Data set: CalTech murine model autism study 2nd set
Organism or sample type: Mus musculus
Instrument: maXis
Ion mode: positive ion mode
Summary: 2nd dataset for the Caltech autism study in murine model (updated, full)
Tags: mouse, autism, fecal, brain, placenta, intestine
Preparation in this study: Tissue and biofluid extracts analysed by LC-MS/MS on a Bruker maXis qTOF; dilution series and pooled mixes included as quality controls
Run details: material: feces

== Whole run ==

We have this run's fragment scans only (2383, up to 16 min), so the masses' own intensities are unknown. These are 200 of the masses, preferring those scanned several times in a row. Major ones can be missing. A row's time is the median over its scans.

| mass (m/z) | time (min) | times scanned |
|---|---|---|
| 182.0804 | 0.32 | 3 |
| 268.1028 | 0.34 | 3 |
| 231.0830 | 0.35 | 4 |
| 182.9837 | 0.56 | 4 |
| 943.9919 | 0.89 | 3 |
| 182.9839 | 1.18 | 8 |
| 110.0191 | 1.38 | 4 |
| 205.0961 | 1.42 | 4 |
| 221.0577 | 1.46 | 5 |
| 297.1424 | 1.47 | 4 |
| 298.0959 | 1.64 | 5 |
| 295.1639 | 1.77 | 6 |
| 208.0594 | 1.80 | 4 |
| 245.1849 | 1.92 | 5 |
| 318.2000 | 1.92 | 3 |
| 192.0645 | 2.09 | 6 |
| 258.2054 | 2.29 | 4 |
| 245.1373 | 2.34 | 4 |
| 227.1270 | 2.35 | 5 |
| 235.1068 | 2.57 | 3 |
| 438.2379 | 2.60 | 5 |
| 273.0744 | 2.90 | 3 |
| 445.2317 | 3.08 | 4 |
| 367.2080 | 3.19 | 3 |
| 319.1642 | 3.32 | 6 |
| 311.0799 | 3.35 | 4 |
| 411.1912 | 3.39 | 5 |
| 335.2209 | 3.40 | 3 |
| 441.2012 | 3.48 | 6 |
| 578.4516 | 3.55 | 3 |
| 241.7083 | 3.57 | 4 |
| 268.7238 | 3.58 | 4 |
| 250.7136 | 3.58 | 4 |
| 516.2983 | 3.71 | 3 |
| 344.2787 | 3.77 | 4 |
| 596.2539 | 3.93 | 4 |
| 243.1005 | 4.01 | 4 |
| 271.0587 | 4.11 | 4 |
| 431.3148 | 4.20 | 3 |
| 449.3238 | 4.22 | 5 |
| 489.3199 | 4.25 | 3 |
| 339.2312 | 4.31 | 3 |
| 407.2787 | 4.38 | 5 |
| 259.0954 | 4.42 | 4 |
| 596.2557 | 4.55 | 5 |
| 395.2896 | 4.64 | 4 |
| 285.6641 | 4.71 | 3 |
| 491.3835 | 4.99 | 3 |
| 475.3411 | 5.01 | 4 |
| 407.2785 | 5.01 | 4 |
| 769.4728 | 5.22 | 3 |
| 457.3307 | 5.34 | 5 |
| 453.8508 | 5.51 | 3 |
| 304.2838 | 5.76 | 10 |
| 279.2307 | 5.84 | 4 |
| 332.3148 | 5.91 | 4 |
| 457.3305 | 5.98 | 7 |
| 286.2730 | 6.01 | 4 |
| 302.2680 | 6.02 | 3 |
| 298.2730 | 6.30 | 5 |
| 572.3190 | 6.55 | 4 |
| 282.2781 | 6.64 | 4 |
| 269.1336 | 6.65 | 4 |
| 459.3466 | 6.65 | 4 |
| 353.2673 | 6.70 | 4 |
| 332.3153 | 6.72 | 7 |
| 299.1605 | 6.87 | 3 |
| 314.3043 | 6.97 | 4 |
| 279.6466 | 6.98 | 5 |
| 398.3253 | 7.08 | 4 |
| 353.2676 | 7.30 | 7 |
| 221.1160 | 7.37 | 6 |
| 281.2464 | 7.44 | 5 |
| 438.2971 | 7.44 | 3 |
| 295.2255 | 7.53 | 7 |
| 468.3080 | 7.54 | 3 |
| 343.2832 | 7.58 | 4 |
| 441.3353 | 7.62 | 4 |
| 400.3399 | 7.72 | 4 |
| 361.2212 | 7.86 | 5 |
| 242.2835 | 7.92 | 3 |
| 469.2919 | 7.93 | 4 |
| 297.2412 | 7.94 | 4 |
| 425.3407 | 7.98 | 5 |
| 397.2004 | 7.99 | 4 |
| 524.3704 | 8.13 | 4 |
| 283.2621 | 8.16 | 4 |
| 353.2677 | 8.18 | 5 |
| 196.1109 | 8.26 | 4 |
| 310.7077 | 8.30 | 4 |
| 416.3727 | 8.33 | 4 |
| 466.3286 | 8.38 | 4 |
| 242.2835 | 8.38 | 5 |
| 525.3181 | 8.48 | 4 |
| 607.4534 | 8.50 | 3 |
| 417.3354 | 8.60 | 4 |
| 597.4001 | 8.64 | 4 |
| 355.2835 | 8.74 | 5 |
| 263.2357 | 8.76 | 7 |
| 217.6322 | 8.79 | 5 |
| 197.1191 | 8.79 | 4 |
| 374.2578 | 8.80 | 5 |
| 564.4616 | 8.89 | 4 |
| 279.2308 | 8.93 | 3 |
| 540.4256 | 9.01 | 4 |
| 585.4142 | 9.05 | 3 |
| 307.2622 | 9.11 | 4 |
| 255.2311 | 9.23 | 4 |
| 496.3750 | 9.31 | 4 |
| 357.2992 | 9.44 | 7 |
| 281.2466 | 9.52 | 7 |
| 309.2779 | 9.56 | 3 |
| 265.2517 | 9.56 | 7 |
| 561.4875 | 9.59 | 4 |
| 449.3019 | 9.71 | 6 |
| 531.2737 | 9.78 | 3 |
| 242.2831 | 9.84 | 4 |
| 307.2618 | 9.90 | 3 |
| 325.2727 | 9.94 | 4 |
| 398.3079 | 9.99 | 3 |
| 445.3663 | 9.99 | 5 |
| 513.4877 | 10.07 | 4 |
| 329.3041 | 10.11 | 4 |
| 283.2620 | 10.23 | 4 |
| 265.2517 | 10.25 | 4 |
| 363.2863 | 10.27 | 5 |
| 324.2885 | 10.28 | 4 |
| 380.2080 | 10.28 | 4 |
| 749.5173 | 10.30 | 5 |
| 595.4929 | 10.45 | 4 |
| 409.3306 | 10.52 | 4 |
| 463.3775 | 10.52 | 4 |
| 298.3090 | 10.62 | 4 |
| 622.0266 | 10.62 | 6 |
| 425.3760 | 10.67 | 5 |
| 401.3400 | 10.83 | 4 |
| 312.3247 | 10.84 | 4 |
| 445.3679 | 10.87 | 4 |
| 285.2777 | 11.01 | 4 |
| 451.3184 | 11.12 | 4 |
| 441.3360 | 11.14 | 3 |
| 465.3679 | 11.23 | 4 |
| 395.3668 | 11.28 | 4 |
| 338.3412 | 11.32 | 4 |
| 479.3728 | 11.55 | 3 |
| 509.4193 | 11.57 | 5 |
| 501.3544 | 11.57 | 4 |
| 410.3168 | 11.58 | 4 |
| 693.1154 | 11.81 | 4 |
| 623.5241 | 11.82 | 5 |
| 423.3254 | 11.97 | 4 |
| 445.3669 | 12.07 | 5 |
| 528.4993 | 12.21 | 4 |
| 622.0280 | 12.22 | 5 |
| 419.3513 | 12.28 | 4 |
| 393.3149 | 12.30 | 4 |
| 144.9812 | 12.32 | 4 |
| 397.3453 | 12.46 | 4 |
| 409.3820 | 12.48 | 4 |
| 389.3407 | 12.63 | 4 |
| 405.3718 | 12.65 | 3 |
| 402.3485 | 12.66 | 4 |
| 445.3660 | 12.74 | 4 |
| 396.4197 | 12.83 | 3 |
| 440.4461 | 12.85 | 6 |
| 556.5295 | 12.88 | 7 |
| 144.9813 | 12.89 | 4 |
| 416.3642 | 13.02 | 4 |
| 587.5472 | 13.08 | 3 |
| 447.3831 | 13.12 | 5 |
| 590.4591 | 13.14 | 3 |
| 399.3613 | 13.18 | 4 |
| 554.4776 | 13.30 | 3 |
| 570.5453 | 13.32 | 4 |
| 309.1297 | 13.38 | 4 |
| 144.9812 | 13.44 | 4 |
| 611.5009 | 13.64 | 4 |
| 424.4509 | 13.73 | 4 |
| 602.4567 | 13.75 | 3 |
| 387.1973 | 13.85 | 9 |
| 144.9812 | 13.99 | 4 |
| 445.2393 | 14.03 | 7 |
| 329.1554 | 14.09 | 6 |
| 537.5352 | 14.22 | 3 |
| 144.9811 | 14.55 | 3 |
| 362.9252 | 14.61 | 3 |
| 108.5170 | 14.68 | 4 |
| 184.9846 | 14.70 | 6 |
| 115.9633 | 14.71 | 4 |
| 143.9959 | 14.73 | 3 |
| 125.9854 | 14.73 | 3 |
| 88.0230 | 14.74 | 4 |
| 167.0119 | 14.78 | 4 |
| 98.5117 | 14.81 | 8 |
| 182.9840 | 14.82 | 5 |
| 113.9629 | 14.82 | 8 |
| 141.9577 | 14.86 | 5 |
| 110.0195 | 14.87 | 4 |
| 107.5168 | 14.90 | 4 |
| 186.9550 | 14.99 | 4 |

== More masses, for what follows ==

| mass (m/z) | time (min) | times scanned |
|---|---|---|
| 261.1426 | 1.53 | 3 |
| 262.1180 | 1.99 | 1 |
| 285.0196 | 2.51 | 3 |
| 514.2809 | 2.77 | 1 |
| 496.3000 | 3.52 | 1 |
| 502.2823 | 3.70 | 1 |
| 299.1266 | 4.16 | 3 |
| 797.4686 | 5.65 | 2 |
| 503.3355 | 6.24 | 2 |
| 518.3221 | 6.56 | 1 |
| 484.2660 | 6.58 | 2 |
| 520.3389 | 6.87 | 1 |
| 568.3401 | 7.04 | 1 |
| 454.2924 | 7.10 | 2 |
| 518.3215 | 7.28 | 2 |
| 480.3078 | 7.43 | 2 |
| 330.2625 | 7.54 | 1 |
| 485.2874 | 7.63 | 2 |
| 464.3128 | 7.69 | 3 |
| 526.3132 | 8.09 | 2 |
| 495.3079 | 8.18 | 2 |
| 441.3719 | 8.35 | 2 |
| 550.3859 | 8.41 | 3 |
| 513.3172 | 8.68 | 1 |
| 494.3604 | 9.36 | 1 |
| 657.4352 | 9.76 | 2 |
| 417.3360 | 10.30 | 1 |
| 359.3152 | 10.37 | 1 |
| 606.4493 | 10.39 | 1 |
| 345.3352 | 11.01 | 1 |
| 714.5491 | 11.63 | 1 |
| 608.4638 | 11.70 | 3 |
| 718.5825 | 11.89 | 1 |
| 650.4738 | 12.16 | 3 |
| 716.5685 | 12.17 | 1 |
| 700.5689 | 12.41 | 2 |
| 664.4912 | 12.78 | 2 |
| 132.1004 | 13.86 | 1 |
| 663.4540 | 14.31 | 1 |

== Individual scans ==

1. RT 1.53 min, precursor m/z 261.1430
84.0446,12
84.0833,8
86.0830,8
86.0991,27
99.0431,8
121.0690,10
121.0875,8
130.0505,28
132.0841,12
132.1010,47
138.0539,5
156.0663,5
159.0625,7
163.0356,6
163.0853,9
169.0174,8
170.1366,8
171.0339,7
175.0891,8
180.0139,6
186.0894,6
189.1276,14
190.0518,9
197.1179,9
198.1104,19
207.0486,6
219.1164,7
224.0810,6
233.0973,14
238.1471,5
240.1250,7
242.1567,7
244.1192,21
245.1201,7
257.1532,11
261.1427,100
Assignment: Tentatively gamma-Glutamylleucine, CC(C)CC(NC(=O)CCC(N)C(=O)O)C(=O)O or a related isomer (C11H20N2O5, [M+H]+).

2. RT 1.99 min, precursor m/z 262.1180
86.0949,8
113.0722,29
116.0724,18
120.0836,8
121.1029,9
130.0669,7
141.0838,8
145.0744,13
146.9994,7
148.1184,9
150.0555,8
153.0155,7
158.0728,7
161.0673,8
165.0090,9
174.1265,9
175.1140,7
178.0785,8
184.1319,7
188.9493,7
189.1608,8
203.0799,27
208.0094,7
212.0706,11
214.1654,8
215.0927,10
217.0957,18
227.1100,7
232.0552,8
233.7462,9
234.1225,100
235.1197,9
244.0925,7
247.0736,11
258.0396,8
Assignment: Tentatively Imazapyr, CC(C)C1(C)NC(c2ncccc2C(=O)O)=NC1=O (C13H15N3O3, [M+H]+). Likely class: Carboxylic acids and derivatives.
Peak formulas, by exact mass: 145.0744 C9H9N2+ (loss of C4H7NO3); 174.1265 C12H16N+ (loss of CN2O3); 203.0799 C11H11N2O2+ (loss of C2H5NO); 217.0957 C12H13N2O2+ (loss of CH3NO); 234.1225 C12H16N3O2+ (loss of CO)
Ranked candidates for C13H15N3O3 [M+H]+: Imazapyr, CC(C)C1(C)NC(c2ncccc2C(=O)O)=NC1=O: 0.57; 5-isopropyl-5-methyl-2-(2-nitrophenyl)-1H-imidazol-4-one, CC(C)C1(C)NC(c2ccccc2[N+](=O)[O-])=NC1=O: 0.03; not listed: 0.40

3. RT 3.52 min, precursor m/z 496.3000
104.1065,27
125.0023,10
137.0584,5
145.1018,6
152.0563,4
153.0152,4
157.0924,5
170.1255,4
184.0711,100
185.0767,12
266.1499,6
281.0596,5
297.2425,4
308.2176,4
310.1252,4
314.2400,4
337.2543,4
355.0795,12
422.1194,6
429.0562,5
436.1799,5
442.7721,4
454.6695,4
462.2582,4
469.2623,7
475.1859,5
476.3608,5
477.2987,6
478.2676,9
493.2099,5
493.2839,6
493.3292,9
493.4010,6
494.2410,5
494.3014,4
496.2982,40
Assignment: A weak lead: PC 15:0, C23H46NO8P, [M+H]+.
Peak formulas, by exact mass: 104.1065 C5H14NO+; 137.0584 C8H9O2+; 266.1499 C11H25NO4P+; 297.2425 C18H33O3+ (loss of C5H14NO5P); 462.2582 C22H41NO7P+; 496.2982 precursor

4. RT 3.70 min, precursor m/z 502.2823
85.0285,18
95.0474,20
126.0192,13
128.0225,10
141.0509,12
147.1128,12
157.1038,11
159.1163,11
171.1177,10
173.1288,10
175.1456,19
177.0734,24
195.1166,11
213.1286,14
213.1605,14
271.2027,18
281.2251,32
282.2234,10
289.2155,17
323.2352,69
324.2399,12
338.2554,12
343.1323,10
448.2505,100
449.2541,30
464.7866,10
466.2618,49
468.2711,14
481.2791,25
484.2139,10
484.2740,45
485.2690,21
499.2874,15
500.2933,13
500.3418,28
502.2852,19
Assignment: [M+H]+ of C25H43NO7S; probably CC(CC(=O)NCCS(=O)(=O)O)C1CCC2C3C(O)CC4CC(O)CCC4(C)C3CC(O)C12C or a near isomer.

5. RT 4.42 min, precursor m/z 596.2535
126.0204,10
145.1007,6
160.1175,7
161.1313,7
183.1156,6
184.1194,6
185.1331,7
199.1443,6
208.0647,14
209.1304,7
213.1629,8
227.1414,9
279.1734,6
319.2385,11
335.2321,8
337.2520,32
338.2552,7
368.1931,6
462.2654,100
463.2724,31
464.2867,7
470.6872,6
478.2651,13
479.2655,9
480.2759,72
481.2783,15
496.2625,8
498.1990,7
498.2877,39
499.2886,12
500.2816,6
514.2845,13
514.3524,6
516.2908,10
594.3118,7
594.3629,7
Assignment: Tentatively 3-Sulfocholyltaurine, CC(CCC(=O)NCCS(=O)(=O)O)C1CCC2C3C(O)CC4CC(OS(=O)(=O)O)CCC4(C)C3CC(O)C12C or a related isomer (C26H45NO10S2, [M+H]+). Likely class: Steroids and steroid derivatives.
Peak formulas, by exact mass: 126.0204 C2H8NO3S+; 145.1007 C11H13+; 161.1313 C12H17+; 183.1156 C14H15+; 209.1304 C16H17+; 213.1629 C16H21+; 227.1414 C16H19O+; 279.1734 C20H23O+; 319.2385 C24H31+; 337.2520 C24H33O+; 463.2724 C23H43O7S+ (loss of C3H3NO3S); 464.2867 C23H46NO4S2+ (loss of C3O6); 479.2655 C23H43O8S+ (loss of C3H3NO2S); 498.2877 C26H44NO6S+ (loss of H2O4S); 500.2816 C25H42NO9+ (loss of CH4OS2); 516.2908 C26H44O10+•
Ranked candidates for C26H45NO10S2 [M+H]+: 3-Sulfocholyltaurine, CC(CCC(=O)NCCS(=O)(=O)O)C1CCC2C3C(O)CC4CC(OS(=O)(=O)O)CCC4(C)C3CC(O)C12C: 0.29; CC(CCC(=O)NCCS(=O)(=O)O)C1CCC2C3C(OS(=O)(=O)O)CC4CC(O)CCC4(C)C3CC(O)C12C: 0.07; CC(CCC(=O)NCCS(=O)(=O)O)C1CCC2C3C(OS(=O)(=O)O)C(O)C4CC(O)CCC4(C)C3CCC12C: 0.03; not listed: 0.61

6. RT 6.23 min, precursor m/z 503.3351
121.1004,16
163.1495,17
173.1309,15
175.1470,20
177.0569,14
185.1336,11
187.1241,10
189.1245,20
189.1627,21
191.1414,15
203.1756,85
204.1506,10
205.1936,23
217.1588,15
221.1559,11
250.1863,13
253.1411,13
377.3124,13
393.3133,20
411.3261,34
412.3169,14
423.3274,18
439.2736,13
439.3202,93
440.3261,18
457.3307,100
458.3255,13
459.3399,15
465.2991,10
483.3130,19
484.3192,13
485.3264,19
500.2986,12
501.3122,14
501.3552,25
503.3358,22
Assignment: [M+H]+ of C30H46O6; probably Medicagenic acid, CC1(C)CCC2(C(=O)O)CCC3(C)C(=CCC4C5(C)CC(O)C(O)C(C)(C(=O)O)C5CCC43C)C2C1 or a near isomer.
Peak formulas, by exact mass: 121.1004 C9H13+; 173.1309 C13H17+; 175.1470 C13H19+; 189.1627 C14H21+; 191.1414 C13H19O+; 204.1506 C14H20O+•; 205.1936 C15H25+; 217.1588 C15H21O+; 253.1411 C14H21O4+; 393.3133 C28H41O+ (loss of C2H6O5); 411.3261 C28H43O2+ (loss of C2H4O4); 439.3202 C29H43O3+ (loss of CH2O2 + H2O); 457.3307 C29H45O4+ (loss of CH2O2); 485.3264 C30H45O5+ (loss of H2O); 503.3358 precursor
Ranked candidates for C30H46O6 [M+H]+: Medicagenic acid, CC1(C)CCC2(C(=O)O)CCC3(C)C(=CCC4C5(C)CC(O)C(O)C(C)(C(=O)O)C5CCC43C)C2C1: 0.46; CC1CCC2(C(=O)O)CCC3(C(=O)O)C(=CCC4C5(C)CC(O)C(O)C(C)(C)C5CCC43C)C2C1C: 0.05; CC1CCC2(C(=O)O)CCC3(C)C(=CCC4C5(C)CC(O)C(O)C(C)(C(=O)O)C5CCC43C)C2C1C (in silico): 0.03; not listed: 0.46

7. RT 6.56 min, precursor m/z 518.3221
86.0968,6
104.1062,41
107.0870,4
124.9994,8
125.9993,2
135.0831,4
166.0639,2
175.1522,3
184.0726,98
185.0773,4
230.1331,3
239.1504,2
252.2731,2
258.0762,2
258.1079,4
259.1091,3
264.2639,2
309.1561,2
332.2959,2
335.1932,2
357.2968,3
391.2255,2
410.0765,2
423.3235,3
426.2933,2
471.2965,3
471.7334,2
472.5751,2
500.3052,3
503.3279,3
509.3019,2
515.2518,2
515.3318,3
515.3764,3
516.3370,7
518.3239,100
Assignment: Fragments are those of a lysophosphatidylcholine. Mass fits LPC 18:3, C26H48NO7P, as [M+H]+.
Peak formulas, by exact mass: 86.0968 C5H12N+; 104.1062 C5H14NO+; 124.9994 C2H6O4P+; 184.0726 C5H15NO4P+; 258.1079 C8H21NO6P+; 518.3239 precursor

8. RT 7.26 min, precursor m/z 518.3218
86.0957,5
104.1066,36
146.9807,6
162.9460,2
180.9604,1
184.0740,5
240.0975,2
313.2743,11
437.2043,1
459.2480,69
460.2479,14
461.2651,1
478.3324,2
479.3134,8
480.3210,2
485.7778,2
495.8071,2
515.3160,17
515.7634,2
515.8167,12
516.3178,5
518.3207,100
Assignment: Tentative: LPC 16:0 (C24H50NO7P, [M+Na]+). (lysophosphatidylcholine).
Peak formulas, by exact mass: 86.0957 C5H12N+; 104.1066 C5H14NO+; 146.9807 C2H5NaO4P+; 459.2480 C21H41NaO7P+ (loss of C3H9N); 518.3207 precursor

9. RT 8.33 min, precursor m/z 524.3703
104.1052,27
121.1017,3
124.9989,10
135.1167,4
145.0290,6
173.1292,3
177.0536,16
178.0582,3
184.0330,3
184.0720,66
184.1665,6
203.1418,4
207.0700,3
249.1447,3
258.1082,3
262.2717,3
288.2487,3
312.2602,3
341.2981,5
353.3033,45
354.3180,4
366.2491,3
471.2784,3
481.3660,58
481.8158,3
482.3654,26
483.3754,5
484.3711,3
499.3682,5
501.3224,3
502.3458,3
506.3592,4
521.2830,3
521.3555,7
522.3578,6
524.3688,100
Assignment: Lipid: LPC 18:0 (C26H54NO7P, [M+H]+). The spectrum gives chain length, not branching or attachment site.
Peak formulas, by exact mass: 124.9989 C2H6O4P+; 135.1167 C10H15+; 177.0536 C10H9O3+; 184.0720 C5H15NO4P+; 203.1418 C14H19O+; 258.1082 C8H21NO6P+; 353.3033 C22H41O3+; 481.3660 C25H54O6P+ (loss of HNCO); 506.3592 C26H53NO6P+ (loss of H2O); 524.3688 precursor

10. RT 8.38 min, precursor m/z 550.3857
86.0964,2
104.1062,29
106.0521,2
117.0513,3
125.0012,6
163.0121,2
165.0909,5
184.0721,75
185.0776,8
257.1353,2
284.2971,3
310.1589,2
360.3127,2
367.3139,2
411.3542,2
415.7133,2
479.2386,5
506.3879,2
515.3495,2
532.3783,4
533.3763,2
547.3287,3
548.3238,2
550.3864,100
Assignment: Level 3: LPC 20:1 | C28H56NO7P | [M+H]+. Double-bond position and branching are not determined.
Peak formulas, by exact mass: 104.1062 C5H14NO+; 165.0909 C10H13O2+; 184.0721 C5H15NO4P+; 550.3864 precursor

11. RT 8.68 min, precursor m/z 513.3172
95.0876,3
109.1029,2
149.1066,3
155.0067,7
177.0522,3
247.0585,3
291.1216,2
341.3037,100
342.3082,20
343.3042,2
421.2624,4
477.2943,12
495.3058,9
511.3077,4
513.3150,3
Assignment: A weak lead: LPG 18:0, C24H49O9P, [M+H]+. This scan alone may not settle the call.
Peak formulas, by exact mass: 341.3037 C21H41O3+ (loss of C3H9O6P); 477.2943 C24H46O7P+ (loss of 2 H2O); 495.3058 C24H48O8P+ (loss of H2O)

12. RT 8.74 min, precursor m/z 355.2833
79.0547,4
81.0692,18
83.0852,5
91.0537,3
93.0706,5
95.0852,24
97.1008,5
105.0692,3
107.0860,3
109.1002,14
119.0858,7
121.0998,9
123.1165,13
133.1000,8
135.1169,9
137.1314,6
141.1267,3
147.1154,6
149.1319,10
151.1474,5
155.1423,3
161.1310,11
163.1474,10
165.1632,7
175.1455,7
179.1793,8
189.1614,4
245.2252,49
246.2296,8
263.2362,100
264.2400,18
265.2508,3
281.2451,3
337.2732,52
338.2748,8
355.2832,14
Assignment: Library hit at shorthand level: MG 18:2 | C21H38O4 | [M+H]+. Double-bond position and branching are not determined. Class: monoacylglycerol.
Peak formulas, by exact mass: 79.0547 C6H7+; 81.0692 C6H9+; 83.0852 C6H11+; 91.0537 C7H7+; 95.0852 C7H11+; 97.1008 C7H13+; 105.0692 C8H9+; 107.0860 C8H11+; 109.1002 C8H13+; 119.0858 C9H11+; 121.0998 C9H13+; 123.1165 C9H15+; 133.1000 C10H13+; 135.1169 C10H15+; 137.1314 C10H17+; 141.1267 C9H17O+; 147.1154 C11H15+; 149.1319 C11H17+; 151.1474 C11H19+; 155.1423 C10H19O+; 161.1310 C12H17+; 163.1474 C12H19+ (loss of C9H20O4); 165.1632 C12H21+ (loss of C9H18O4); 179.1793 C13H23+ (loss of C8H16O4); 245.2252 C18H29+; 263.2362 C18H31O+ (loss of C3H8O3); 265.2508 C18H33O+ (loss of C3H6O3); 281.2451 C18H33O2+ (loss of C3H6O2); 337.2732 C21H37O3+ (loss of H2O); 355.2832 precursor

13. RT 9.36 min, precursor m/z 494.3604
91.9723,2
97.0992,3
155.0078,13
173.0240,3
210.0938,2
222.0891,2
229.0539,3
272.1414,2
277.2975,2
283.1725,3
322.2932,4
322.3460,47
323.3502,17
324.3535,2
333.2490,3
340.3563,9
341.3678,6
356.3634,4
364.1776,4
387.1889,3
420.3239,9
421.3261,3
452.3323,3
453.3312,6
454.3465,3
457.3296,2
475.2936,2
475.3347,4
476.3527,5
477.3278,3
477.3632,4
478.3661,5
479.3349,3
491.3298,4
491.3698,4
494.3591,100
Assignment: A weak lead: LPE O-20:1, C25H52NO6P, [M+H]+. This scan alone may not settle the call.
Peak formulas, by exact mass: 322.3460 C22H44N+ (loss of C3H9O6P); 340.3563 C22H46NO+ (loss of C3H7O5P); 420.3239 C22H47NO4P+ (loss of C3H6O2); 453.3312 C23H50O6P+ (loss of C2H3N); 494.3591 precursor

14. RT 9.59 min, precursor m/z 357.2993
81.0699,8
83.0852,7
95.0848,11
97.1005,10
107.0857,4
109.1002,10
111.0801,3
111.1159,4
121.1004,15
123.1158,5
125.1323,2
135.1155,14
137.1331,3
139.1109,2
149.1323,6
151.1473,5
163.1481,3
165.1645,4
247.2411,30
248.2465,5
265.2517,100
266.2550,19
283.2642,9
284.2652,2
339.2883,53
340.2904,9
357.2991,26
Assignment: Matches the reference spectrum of MG 18:1: C21H40O4, ion [M+H]+. The chain is known only by its carbons and double bonds. Compound class: monoacylglycerol.
Peak formulas, by exact mass: 81.0699 C6H9+; 83.0852 C6H11+; 95.0848 C7H11+; 97.1005 C7H13+; 107.0857 C8H11+; 109.1002 C8H13+; 111.0801 C7H11O+; 111.1159 C8H15+; 121.1004 C9H13+; 123.1158 C9H15+; 125.1323 C9H17+; 135.1155 C10H15+; 139.1109 C9H15O+; 149.1323 C11H17+; 151.1473 C11H19+; 163.1481 C12H19+; 247.2411 C18H31+; 265.2517 C18H33O+ (loss of C3H8O3); 339.2883 C21H39O3+ (loss of H2O); 357.2991 precursor

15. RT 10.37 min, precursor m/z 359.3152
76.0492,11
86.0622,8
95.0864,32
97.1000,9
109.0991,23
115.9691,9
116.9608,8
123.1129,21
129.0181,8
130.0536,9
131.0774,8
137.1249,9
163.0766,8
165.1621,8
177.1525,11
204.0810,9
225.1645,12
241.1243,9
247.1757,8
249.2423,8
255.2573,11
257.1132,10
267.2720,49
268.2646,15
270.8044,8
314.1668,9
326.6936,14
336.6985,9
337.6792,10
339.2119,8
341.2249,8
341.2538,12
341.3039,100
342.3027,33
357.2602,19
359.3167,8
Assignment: A weak lead: MG 18:0, C21H42O4, [M+H]+. Some main peaks are unassigned, so the spectrum may be mixed.

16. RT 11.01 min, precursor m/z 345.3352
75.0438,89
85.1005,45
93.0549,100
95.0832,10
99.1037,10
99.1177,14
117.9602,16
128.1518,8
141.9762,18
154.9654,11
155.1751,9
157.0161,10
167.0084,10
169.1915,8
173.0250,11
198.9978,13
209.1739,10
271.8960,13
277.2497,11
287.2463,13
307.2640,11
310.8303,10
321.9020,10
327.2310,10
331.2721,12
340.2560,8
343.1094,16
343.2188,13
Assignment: Likely the lipid MG O-18:0 (C21H44O3, [M+H]+).
Peak formulas, by exact mass: 75.0438 C3H7O2+; 85.1005 C6H13+; 93.0549 C3H9O3+

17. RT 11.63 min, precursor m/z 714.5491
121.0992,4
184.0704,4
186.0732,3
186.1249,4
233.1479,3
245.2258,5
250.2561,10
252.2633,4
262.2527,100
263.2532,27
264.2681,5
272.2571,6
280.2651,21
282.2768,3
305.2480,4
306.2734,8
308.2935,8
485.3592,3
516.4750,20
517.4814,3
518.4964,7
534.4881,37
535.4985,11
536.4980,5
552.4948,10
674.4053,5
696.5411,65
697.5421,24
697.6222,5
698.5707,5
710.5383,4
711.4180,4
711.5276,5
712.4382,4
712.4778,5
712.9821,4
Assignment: A weak lead: HexCer 34:2;O3, C40H75NO9, [M+H]+.
Peak formulas, by exact mass: 245.2258 C18H29+; 262.2527 C18H32N+; 264.2681 C18H34N+; 272.2571 C16H34NO2+; 308.2935 C20H38NO+; 516.4750 C34H62NO2+ (loss of C6H14O7); 534.4881 C34H64NO3+ (loss of C6H12O6); 536.4980 C34H66NO3+ (loss of C6H10O6); 552.4948 C34H66NO4+ (loss of C6H10O5); 696.5411 C40H74NO8+ (loss of H2O)

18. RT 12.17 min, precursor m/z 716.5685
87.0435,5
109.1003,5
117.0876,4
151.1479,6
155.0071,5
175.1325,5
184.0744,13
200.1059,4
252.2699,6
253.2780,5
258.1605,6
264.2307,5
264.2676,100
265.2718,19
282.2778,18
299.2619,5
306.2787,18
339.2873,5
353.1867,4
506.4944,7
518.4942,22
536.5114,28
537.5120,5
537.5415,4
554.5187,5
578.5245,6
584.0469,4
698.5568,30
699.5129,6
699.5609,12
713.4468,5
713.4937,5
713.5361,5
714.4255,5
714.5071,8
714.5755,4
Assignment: A weak lead: HexCer 34:1;O3, C40H77NO9, [M+H]+.
Peak formulas, by exact mass: 87.0435 C4H7O2+; 109.1003 C8H13+; 151.1479 C11H19+; 175.1325 C9H19O3+; 200.1059 C13H14NO+; 264.2307 C17H30NO+; 264.2676 C18H34N+; 282.2778 C18H36NO+; 306.2787 C20H36NO+; 339.2873 C21H39O3+; 698.5568 C40H76NO8+ (loss of H2O)

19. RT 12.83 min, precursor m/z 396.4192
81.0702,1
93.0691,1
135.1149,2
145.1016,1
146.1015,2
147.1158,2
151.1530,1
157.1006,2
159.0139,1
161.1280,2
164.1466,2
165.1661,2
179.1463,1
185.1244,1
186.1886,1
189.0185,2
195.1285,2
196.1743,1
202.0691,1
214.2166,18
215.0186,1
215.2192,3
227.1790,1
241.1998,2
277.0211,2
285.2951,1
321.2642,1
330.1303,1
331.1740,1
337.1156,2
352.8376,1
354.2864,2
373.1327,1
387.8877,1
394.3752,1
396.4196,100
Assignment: [M+H]+ of C26H53NO; probably N-tridecyltridecanamide, CCCCCCCCCCCCCNC(=O)CCCCCCCCCCCC or a near isomer. Likely class: Fatty Acyls.
Peak formulas, by exact mass: 81.0702 C6H9+; 93.0691 C7H9+; 214.2166 C13H28NO+ (loss of C13H26); 396.4196 precursor

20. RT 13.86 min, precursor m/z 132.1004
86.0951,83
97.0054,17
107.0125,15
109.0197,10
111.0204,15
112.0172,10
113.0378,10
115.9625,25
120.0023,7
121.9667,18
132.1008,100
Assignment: Tentatively Leucine, CC(C)CC(N)C(=O)O or a related isomer (C6H13NO2, [M+H]+).

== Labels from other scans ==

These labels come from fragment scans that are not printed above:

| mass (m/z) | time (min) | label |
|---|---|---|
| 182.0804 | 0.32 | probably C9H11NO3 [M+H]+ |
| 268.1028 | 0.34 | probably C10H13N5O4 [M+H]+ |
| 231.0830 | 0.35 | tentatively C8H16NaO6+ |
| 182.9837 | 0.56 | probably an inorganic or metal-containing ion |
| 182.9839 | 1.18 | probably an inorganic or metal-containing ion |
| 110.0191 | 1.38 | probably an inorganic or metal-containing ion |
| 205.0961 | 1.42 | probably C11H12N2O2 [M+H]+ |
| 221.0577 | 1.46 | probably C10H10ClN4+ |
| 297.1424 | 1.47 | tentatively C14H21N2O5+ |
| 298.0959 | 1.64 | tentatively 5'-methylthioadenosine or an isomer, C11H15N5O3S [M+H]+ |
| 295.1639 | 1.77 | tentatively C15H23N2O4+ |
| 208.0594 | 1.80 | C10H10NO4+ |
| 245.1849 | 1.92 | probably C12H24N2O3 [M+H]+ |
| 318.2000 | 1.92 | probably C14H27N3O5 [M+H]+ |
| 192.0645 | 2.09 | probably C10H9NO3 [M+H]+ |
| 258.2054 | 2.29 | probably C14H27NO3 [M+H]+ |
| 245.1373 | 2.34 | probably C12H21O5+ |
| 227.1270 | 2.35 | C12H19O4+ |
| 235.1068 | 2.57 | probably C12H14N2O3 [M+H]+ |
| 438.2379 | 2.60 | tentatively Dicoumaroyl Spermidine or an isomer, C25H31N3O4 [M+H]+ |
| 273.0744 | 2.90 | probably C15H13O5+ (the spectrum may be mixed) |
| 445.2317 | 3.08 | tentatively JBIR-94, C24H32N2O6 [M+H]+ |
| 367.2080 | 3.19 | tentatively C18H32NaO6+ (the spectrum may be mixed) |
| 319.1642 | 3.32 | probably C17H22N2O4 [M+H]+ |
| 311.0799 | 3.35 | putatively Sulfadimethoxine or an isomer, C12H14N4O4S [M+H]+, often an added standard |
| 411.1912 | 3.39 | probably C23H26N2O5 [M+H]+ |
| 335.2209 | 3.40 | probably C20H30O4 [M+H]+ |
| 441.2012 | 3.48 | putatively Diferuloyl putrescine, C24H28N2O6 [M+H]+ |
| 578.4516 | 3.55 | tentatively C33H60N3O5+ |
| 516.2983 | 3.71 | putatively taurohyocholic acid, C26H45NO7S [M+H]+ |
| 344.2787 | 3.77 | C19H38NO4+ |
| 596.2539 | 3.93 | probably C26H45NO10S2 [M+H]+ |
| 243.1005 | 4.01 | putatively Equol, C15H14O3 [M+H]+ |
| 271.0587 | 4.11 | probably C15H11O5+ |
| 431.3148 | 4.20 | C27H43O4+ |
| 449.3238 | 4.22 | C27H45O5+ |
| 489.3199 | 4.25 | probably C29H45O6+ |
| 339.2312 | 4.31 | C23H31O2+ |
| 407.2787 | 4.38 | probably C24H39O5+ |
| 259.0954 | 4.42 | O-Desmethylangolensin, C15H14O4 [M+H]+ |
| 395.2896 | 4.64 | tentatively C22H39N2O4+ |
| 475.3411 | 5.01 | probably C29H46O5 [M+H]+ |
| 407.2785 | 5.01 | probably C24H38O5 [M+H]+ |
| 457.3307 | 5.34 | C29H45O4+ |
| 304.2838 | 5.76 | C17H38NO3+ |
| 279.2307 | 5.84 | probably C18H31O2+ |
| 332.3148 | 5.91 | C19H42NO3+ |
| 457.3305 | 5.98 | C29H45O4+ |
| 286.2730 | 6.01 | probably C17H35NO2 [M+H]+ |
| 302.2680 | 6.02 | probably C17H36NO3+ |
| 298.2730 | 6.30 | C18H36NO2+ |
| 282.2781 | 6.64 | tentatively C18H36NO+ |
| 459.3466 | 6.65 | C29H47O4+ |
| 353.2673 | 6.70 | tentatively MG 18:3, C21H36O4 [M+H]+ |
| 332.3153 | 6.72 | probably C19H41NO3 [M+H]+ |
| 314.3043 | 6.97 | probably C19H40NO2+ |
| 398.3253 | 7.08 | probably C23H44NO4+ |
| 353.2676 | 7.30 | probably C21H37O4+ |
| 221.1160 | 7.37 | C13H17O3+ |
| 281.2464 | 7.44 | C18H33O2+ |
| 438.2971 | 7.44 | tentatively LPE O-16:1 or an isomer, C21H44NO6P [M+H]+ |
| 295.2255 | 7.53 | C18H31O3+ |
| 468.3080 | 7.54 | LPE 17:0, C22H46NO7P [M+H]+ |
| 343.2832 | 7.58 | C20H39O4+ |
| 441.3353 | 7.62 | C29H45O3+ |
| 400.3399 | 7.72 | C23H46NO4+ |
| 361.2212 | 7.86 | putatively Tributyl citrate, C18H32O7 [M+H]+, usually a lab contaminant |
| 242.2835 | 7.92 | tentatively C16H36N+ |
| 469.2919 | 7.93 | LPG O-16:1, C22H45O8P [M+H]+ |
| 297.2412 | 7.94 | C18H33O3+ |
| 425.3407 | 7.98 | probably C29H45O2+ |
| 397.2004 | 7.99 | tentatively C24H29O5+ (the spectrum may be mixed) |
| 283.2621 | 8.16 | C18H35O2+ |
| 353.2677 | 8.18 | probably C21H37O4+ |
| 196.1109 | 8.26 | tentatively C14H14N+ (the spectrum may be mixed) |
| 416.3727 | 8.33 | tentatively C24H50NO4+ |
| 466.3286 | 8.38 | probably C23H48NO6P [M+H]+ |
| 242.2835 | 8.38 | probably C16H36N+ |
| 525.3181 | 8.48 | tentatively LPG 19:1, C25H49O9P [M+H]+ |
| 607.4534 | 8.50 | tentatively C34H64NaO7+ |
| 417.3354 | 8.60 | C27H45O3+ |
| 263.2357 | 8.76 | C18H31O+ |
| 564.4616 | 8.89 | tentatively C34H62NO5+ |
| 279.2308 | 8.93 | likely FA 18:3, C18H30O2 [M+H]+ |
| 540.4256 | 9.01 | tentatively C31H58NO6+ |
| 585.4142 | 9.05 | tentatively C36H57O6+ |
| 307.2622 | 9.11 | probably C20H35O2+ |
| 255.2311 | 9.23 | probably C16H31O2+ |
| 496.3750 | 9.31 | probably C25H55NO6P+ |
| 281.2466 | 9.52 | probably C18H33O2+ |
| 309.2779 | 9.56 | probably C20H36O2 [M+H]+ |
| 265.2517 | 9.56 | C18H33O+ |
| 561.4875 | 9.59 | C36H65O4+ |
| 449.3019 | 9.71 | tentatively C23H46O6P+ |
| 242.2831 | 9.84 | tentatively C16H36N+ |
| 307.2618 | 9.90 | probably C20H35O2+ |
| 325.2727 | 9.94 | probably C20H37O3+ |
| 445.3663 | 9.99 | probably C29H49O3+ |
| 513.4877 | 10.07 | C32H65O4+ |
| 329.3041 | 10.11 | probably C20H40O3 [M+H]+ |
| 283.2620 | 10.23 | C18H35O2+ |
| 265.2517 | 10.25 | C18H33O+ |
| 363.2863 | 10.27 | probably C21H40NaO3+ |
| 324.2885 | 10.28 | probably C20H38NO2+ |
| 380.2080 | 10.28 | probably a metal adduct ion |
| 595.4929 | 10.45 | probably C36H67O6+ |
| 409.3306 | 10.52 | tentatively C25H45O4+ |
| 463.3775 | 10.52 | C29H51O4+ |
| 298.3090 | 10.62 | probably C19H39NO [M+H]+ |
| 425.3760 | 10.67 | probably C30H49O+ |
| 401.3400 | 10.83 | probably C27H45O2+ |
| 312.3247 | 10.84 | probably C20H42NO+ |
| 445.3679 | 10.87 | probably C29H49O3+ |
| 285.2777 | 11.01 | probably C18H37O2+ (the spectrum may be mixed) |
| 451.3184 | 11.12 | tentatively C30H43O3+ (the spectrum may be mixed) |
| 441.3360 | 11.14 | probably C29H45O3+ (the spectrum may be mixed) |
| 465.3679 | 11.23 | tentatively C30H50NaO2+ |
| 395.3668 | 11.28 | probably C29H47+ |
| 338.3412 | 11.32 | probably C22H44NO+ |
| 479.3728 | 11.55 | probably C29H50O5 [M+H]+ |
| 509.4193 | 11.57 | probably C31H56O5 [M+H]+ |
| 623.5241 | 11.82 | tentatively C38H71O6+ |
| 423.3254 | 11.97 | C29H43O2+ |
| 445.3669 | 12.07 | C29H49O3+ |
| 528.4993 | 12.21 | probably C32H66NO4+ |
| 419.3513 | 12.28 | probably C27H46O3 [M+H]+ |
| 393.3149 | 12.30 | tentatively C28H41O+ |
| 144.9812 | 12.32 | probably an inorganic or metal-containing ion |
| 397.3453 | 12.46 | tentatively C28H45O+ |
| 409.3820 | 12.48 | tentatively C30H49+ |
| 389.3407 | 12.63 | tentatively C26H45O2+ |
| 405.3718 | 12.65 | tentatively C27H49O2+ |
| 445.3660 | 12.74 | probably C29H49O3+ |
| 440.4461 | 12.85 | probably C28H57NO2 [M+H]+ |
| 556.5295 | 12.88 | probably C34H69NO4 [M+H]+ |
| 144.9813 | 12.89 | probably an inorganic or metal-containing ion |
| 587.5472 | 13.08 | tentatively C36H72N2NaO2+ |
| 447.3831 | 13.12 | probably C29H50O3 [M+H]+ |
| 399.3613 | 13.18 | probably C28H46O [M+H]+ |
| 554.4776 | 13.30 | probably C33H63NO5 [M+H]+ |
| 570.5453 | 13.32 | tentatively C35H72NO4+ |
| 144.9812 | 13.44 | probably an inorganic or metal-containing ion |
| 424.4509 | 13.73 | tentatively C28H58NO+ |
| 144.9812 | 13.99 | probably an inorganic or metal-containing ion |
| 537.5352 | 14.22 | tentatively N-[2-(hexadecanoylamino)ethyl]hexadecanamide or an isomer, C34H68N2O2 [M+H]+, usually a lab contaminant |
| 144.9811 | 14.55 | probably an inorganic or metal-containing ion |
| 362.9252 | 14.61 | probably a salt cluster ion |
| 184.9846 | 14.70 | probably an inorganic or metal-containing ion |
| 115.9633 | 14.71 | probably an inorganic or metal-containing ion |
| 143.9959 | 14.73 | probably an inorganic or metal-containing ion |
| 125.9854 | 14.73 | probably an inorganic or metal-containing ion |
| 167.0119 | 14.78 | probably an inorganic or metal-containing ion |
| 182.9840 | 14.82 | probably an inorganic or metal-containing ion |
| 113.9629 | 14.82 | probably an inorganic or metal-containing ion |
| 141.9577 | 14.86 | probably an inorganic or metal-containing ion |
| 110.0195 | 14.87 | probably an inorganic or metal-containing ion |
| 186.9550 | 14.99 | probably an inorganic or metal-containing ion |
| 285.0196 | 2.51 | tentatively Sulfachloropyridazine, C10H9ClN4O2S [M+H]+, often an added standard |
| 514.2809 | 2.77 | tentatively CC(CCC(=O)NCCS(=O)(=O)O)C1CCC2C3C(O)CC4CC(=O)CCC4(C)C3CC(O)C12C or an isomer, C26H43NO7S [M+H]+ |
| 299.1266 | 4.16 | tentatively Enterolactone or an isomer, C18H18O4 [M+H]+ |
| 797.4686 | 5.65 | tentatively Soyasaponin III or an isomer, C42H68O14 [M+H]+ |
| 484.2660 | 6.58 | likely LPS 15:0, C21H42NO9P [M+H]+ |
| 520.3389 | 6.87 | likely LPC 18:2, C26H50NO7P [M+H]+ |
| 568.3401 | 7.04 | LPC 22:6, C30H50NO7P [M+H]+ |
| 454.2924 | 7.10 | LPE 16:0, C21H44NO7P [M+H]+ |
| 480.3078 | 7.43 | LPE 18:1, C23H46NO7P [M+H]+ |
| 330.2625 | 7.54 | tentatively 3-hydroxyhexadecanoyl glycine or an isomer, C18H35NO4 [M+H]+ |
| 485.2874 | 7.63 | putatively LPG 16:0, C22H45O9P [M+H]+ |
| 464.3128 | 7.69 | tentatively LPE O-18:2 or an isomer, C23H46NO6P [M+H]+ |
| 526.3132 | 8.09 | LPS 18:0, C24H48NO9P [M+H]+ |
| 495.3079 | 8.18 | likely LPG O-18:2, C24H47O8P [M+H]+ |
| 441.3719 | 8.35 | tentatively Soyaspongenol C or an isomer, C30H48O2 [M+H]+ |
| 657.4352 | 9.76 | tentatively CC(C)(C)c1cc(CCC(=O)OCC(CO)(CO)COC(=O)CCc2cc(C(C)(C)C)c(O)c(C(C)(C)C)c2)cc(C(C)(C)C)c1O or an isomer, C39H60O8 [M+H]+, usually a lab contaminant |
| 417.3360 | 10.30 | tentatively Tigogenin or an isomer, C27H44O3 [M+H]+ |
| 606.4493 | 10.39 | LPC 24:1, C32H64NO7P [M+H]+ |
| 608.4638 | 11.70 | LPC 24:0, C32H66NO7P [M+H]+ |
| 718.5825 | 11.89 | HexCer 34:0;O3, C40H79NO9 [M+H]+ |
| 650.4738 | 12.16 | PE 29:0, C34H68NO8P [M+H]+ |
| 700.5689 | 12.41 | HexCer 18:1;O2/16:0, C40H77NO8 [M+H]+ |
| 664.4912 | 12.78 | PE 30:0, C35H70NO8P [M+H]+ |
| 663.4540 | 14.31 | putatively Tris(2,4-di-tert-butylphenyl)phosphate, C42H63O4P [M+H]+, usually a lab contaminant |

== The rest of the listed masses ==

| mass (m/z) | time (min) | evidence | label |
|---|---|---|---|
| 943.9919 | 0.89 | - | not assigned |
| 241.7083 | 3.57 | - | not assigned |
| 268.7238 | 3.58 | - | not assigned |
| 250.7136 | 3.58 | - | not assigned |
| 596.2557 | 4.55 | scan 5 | tentatively 3-Sulfocholyltaurine or an isomer, C26H45NO10S2 [M+H]+ |
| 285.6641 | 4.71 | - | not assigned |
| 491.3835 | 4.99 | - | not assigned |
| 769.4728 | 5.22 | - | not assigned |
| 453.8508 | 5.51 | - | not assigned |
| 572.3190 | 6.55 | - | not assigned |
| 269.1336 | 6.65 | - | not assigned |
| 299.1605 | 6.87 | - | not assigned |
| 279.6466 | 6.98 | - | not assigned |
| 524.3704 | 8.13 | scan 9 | LPC 18:0, C26H54NO7P [M+H]+ |
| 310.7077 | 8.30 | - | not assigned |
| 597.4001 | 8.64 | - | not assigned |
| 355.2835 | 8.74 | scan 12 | putatively MG 18:2, C21H38O4 [M+H]+ |
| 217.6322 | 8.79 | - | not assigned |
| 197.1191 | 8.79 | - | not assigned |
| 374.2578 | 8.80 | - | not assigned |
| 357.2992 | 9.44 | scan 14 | putatively MG 18:1, C21H40O4 [M+H]+ |
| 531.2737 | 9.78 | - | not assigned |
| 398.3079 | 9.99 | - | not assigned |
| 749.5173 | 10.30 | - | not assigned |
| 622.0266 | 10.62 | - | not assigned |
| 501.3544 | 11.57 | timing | probably [M+Na]+ of the molecule that gives 479.3728 (C29H50O5) |
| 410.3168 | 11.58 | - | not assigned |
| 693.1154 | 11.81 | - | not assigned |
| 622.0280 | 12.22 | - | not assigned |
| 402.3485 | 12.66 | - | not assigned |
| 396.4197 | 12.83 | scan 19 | likely N-tridecyltridecanamide or an isomer, C26H53NO [M+H]+ |
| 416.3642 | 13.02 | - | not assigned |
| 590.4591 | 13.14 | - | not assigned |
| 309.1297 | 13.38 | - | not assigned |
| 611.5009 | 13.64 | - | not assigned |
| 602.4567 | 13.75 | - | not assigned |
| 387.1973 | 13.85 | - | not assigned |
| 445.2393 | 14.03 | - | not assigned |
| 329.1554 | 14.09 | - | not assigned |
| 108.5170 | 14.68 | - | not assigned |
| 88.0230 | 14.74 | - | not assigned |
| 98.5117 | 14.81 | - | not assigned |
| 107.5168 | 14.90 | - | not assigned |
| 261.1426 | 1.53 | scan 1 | tentatively gamma-Glutamylleucine or an isomer, C11H20N2O5 [M+H]+ |
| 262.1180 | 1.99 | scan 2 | tentatively Imazapyr, C13H15N3O3 [M+H]+ |
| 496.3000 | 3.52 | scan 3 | tentatively PC 15:0, C23H46NO8P [M+H]+ |
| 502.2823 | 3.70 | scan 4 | likely CC(CC(=O)NCCS(=O)(=O)O)C1CCC2C3C(O)CC4CC(O)CCC4(C)C3CC(O)C12C or an isomer, C25H43NO7S [M+H]+ |
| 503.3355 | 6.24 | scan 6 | likely Medicagenic acid or an isomer, C30H46O6 [M+H]+ |
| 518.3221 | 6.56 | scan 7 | LPC 18:3, C26H48NO7P [M+H]+ |
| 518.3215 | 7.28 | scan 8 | tentatively LPC 16:0 or an isomer, C24H50NO7P [M+Na]+ |
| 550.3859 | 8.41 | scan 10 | LPC 20:1, C28H56NO7P [M+H]+ |
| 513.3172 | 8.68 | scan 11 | tentatively LPG 18:0, C24H49O9P [M+H]+ |
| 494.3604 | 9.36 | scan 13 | tentatively LPE O-20:1, C25H52NO6P [M+H]+ |
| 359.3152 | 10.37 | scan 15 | tentatively MG 18:0, C21H42O4 [M+H]+ (the spectrum may be mixed) |
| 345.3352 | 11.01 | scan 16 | likely MG O-18:0, C21H44O3 [M+H]+ |
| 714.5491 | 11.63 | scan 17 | tentatively HexCer 34:2;O3, C40H75NO9 [M+H]+ |
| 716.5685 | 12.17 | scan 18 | tentatively HexCer 34:1;O3, C40H77NO9 [M+H]+ |
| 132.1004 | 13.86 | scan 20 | tentatively Leucine or an isomer, C6H13NO2 [M+H]+ |

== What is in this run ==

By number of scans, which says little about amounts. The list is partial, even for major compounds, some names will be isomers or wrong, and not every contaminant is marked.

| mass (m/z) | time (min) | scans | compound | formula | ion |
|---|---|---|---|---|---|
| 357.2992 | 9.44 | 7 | putatively MG 18:1 | C21H40O4 | [M+H]+ |
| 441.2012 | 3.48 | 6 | putatively Diferuloyl putrescine | C24H28N2O6 | [M+H]+ |
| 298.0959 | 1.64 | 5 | tentatively 5'-methylthioadenosine or an isomer | C11H15N5O3S | [M+H]+ |
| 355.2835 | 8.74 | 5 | putatively MG 18:2 | C21H38O4 | [M+H]+ |
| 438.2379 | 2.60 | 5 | tentatively Dicoumaroyl Spermidine or an isomer | C25H31N3O4 | [M+H]+ |
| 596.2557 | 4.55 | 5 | tentatively 3-Sulfocholyltaurine or an isomer | C26H45NO10S2 | [M+H]+ |
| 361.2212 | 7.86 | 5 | putatively Tributyl citrate, usually a lab contaminant | C18H32O7 | [M+H]+ |
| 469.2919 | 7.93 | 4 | LPG O-16:1 | C22H45O8P | [M+H]+ |
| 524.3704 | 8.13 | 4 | LPC 18:0 | C26H54NO7P | [M+H]+ |
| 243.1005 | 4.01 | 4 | putatively Equol | C15H14O3 | [M+H]+ |
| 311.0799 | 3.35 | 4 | putatively Sulfadimethoxine or an isomer, often an added standard | C12H14N4O4S | [M+H]+ |
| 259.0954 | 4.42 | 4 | O-Desmethylangolensin | C15H14O4 | [M+H]+ |
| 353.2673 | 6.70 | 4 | tentatively MG 18:3 | C21H36O4 | [M+H]+ |
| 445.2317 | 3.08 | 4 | tentatively JBIR-94 | C24H32N2O6 | [M+H]+ |
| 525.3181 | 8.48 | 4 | tentatively LPG 19:1 | C25H49O9P | [M+H]+ |
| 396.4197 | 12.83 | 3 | likely N-tridecyltridecanamide or an isomer | C26H53NO | [M+H]+ |
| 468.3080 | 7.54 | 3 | LPE 17:0 | C22H46NO7P | [M+H]+ |
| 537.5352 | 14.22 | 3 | tentatively N-[2-(hexadecanoylamino)ethyl]hexadecanamide or an isomer, usually a lab contaminant | C34H68N2O2 | [M+H]+ |
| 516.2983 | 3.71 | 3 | putatively taurohyocholic acid | C26H45NO7S | [M+H]+ |
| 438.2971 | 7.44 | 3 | tentatively LPE O-16:1 or an isomer | C21H44NO6P | [M+H]+ |
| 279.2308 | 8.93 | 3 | likely FA 18:3 | C18H30O2 | [M+H]+ |
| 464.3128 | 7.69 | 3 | tentatively LPE O-18:2 or an isomer | C23H46NO6P | [M+H]+ |
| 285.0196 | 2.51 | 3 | tentatively Sulfachloropyridazine, often an added standard | C10H9ClN4O2S | [M+H]+ |
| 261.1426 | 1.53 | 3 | tentatively gamma-Glutamylleucine or an isomer | C11H20N2O5 | [M+H]+ |
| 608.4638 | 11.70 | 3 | LPC 24:0 | C32H66NO7P | [M+H]+ |
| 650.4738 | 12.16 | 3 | PE 29:0 | C34H68NO8P | [M+H]+ |
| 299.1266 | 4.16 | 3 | tentatively Enterolactone or an isomer | C18H18O4 | [M+H]+ |
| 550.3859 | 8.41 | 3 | LPC 20:1 | C28H56NO7P | [M+H]+ |
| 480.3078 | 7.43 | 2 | LPE 18:1 | C23H46NO7P | [M+H]+ |
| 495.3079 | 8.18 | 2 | likely LPG O-18:2 | C24H47O8P | [M+H]+ |
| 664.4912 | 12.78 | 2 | PE 30:0 | C35H70NO8P | [M+H]+ |
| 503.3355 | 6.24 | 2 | likely Medicagenic acid or an isomer | C30H46O6 | [M+H]+ |
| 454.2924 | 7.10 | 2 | LPE 16:0 | C21H44NO7P | [M+H]+ |
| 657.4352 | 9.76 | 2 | tentatively CC(C)(C)c1cc(CCC(=O)OCC(CO)(CO)COC(=O)CCc2cc(C(C)(C)C)c(O)c(C(C)(C)C)c2)cc(C(C)(C)C)c1O or an isomer, usually a lab contaminant | C39H60O8 | [M+H]+ |
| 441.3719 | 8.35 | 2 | tentatively Soyaspongenol C or an isomer | C30H48O2 | [M+H]+ |
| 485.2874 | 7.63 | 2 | putatively LPG 16:0 | C22H45O9P | [M+H]+ |
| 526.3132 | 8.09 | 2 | LPS 18:0 | C24H48NO9P | [M+H]+ |
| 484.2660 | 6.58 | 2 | likely LPS 15:0 | C21H42NO9P | [M+H]+ |
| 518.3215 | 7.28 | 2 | tentatively LPC 16:0 or an isomer | C24H50NO7P | [M+Na]+ |
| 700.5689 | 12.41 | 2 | HexCer 18:1;O2/16:0 | C40H77NO8 | [M+H]+ |
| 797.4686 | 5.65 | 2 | tentatively Soyasaponin III or an isomer | C42H68O14 | [M+H]+ |
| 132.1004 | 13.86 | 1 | tentatively Leucine or an isomer | C6H13NO2 | [M+H]+ |
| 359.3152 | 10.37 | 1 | tentatively MG 18:0 (the spectrum may be mixed) | C21H42O4 | [M+H]+ |
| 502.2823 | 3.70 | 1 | likely CC(CC(=O)NCCS(=O)(=O)O)C1CCC2C3C(O)CC4CC(O)CCC4(C)C3CC(O)C12C or an isomer | C25H43NO7S | [M+H]+ |
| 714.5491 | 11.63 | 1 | tentatively HexCer 34:2;O3 | C40H75NO9 | [M+H]+ |
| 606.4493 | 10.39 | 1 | LPC 24:1 | C32H64NO7P | [M+H]+ |
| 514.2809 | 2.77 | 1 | tentatively CC(CCC(=O)NCCS(=O)(=O)O)C1CCC2C3C(O)CC4CC(=O)CCC4(C)C3CC(O)C12C or an isomer | C26H43NO7S | [M+H]+ |
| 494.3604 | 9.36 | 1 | tentatively LPE O-20:1 | C25H52NO6P | [M+H]+ |
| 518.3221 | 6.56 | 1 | LPC 18:3 | C26H48NO7P | [M+H]+ |
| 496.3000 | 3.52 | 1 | tentatively PC 15:0 | C23H46NO8P | [M+H]+ |
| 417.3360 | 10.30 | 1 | tentatively Tigogenin or an isomer | C27H44O3 | [M+H]+ |
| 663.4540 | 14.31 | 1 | putatively Tris(2,4-di-tert-butylphenyl)phosphate, usually a lab contaminant | C42H63O4P | [M+H]+ |
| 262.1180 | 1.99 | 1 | tentatively Imazapyr | C13H15N3O3 | [M+H]+ |
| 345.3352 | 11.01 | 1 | likely MG O-18:0 | C21H44O3 | [M+H]+ |
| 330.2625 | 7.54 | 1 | tentatively 3-hydroxyhexadecanoyl glycine or an isomer | C18H35NO4 | [M+H]+ |
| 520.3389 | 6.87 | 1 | likely LPC 18:2 | C26H50NO7P | [M+H]+ |
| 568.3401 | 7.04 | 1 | LPC 22:6 | C30H50NO7P | [M+H]+ |
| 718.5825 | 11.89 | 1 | HexCer 34:0;O3 | C40H79NO9 | [M+H]+ |
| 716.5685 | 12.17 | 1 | tentatively HexCer 34:1;O3 | C40H77NO9 | [M+H]+ |
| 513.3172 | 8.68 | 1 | tentatively LPG 18:0 | C24H49O9P | [M+H]+ |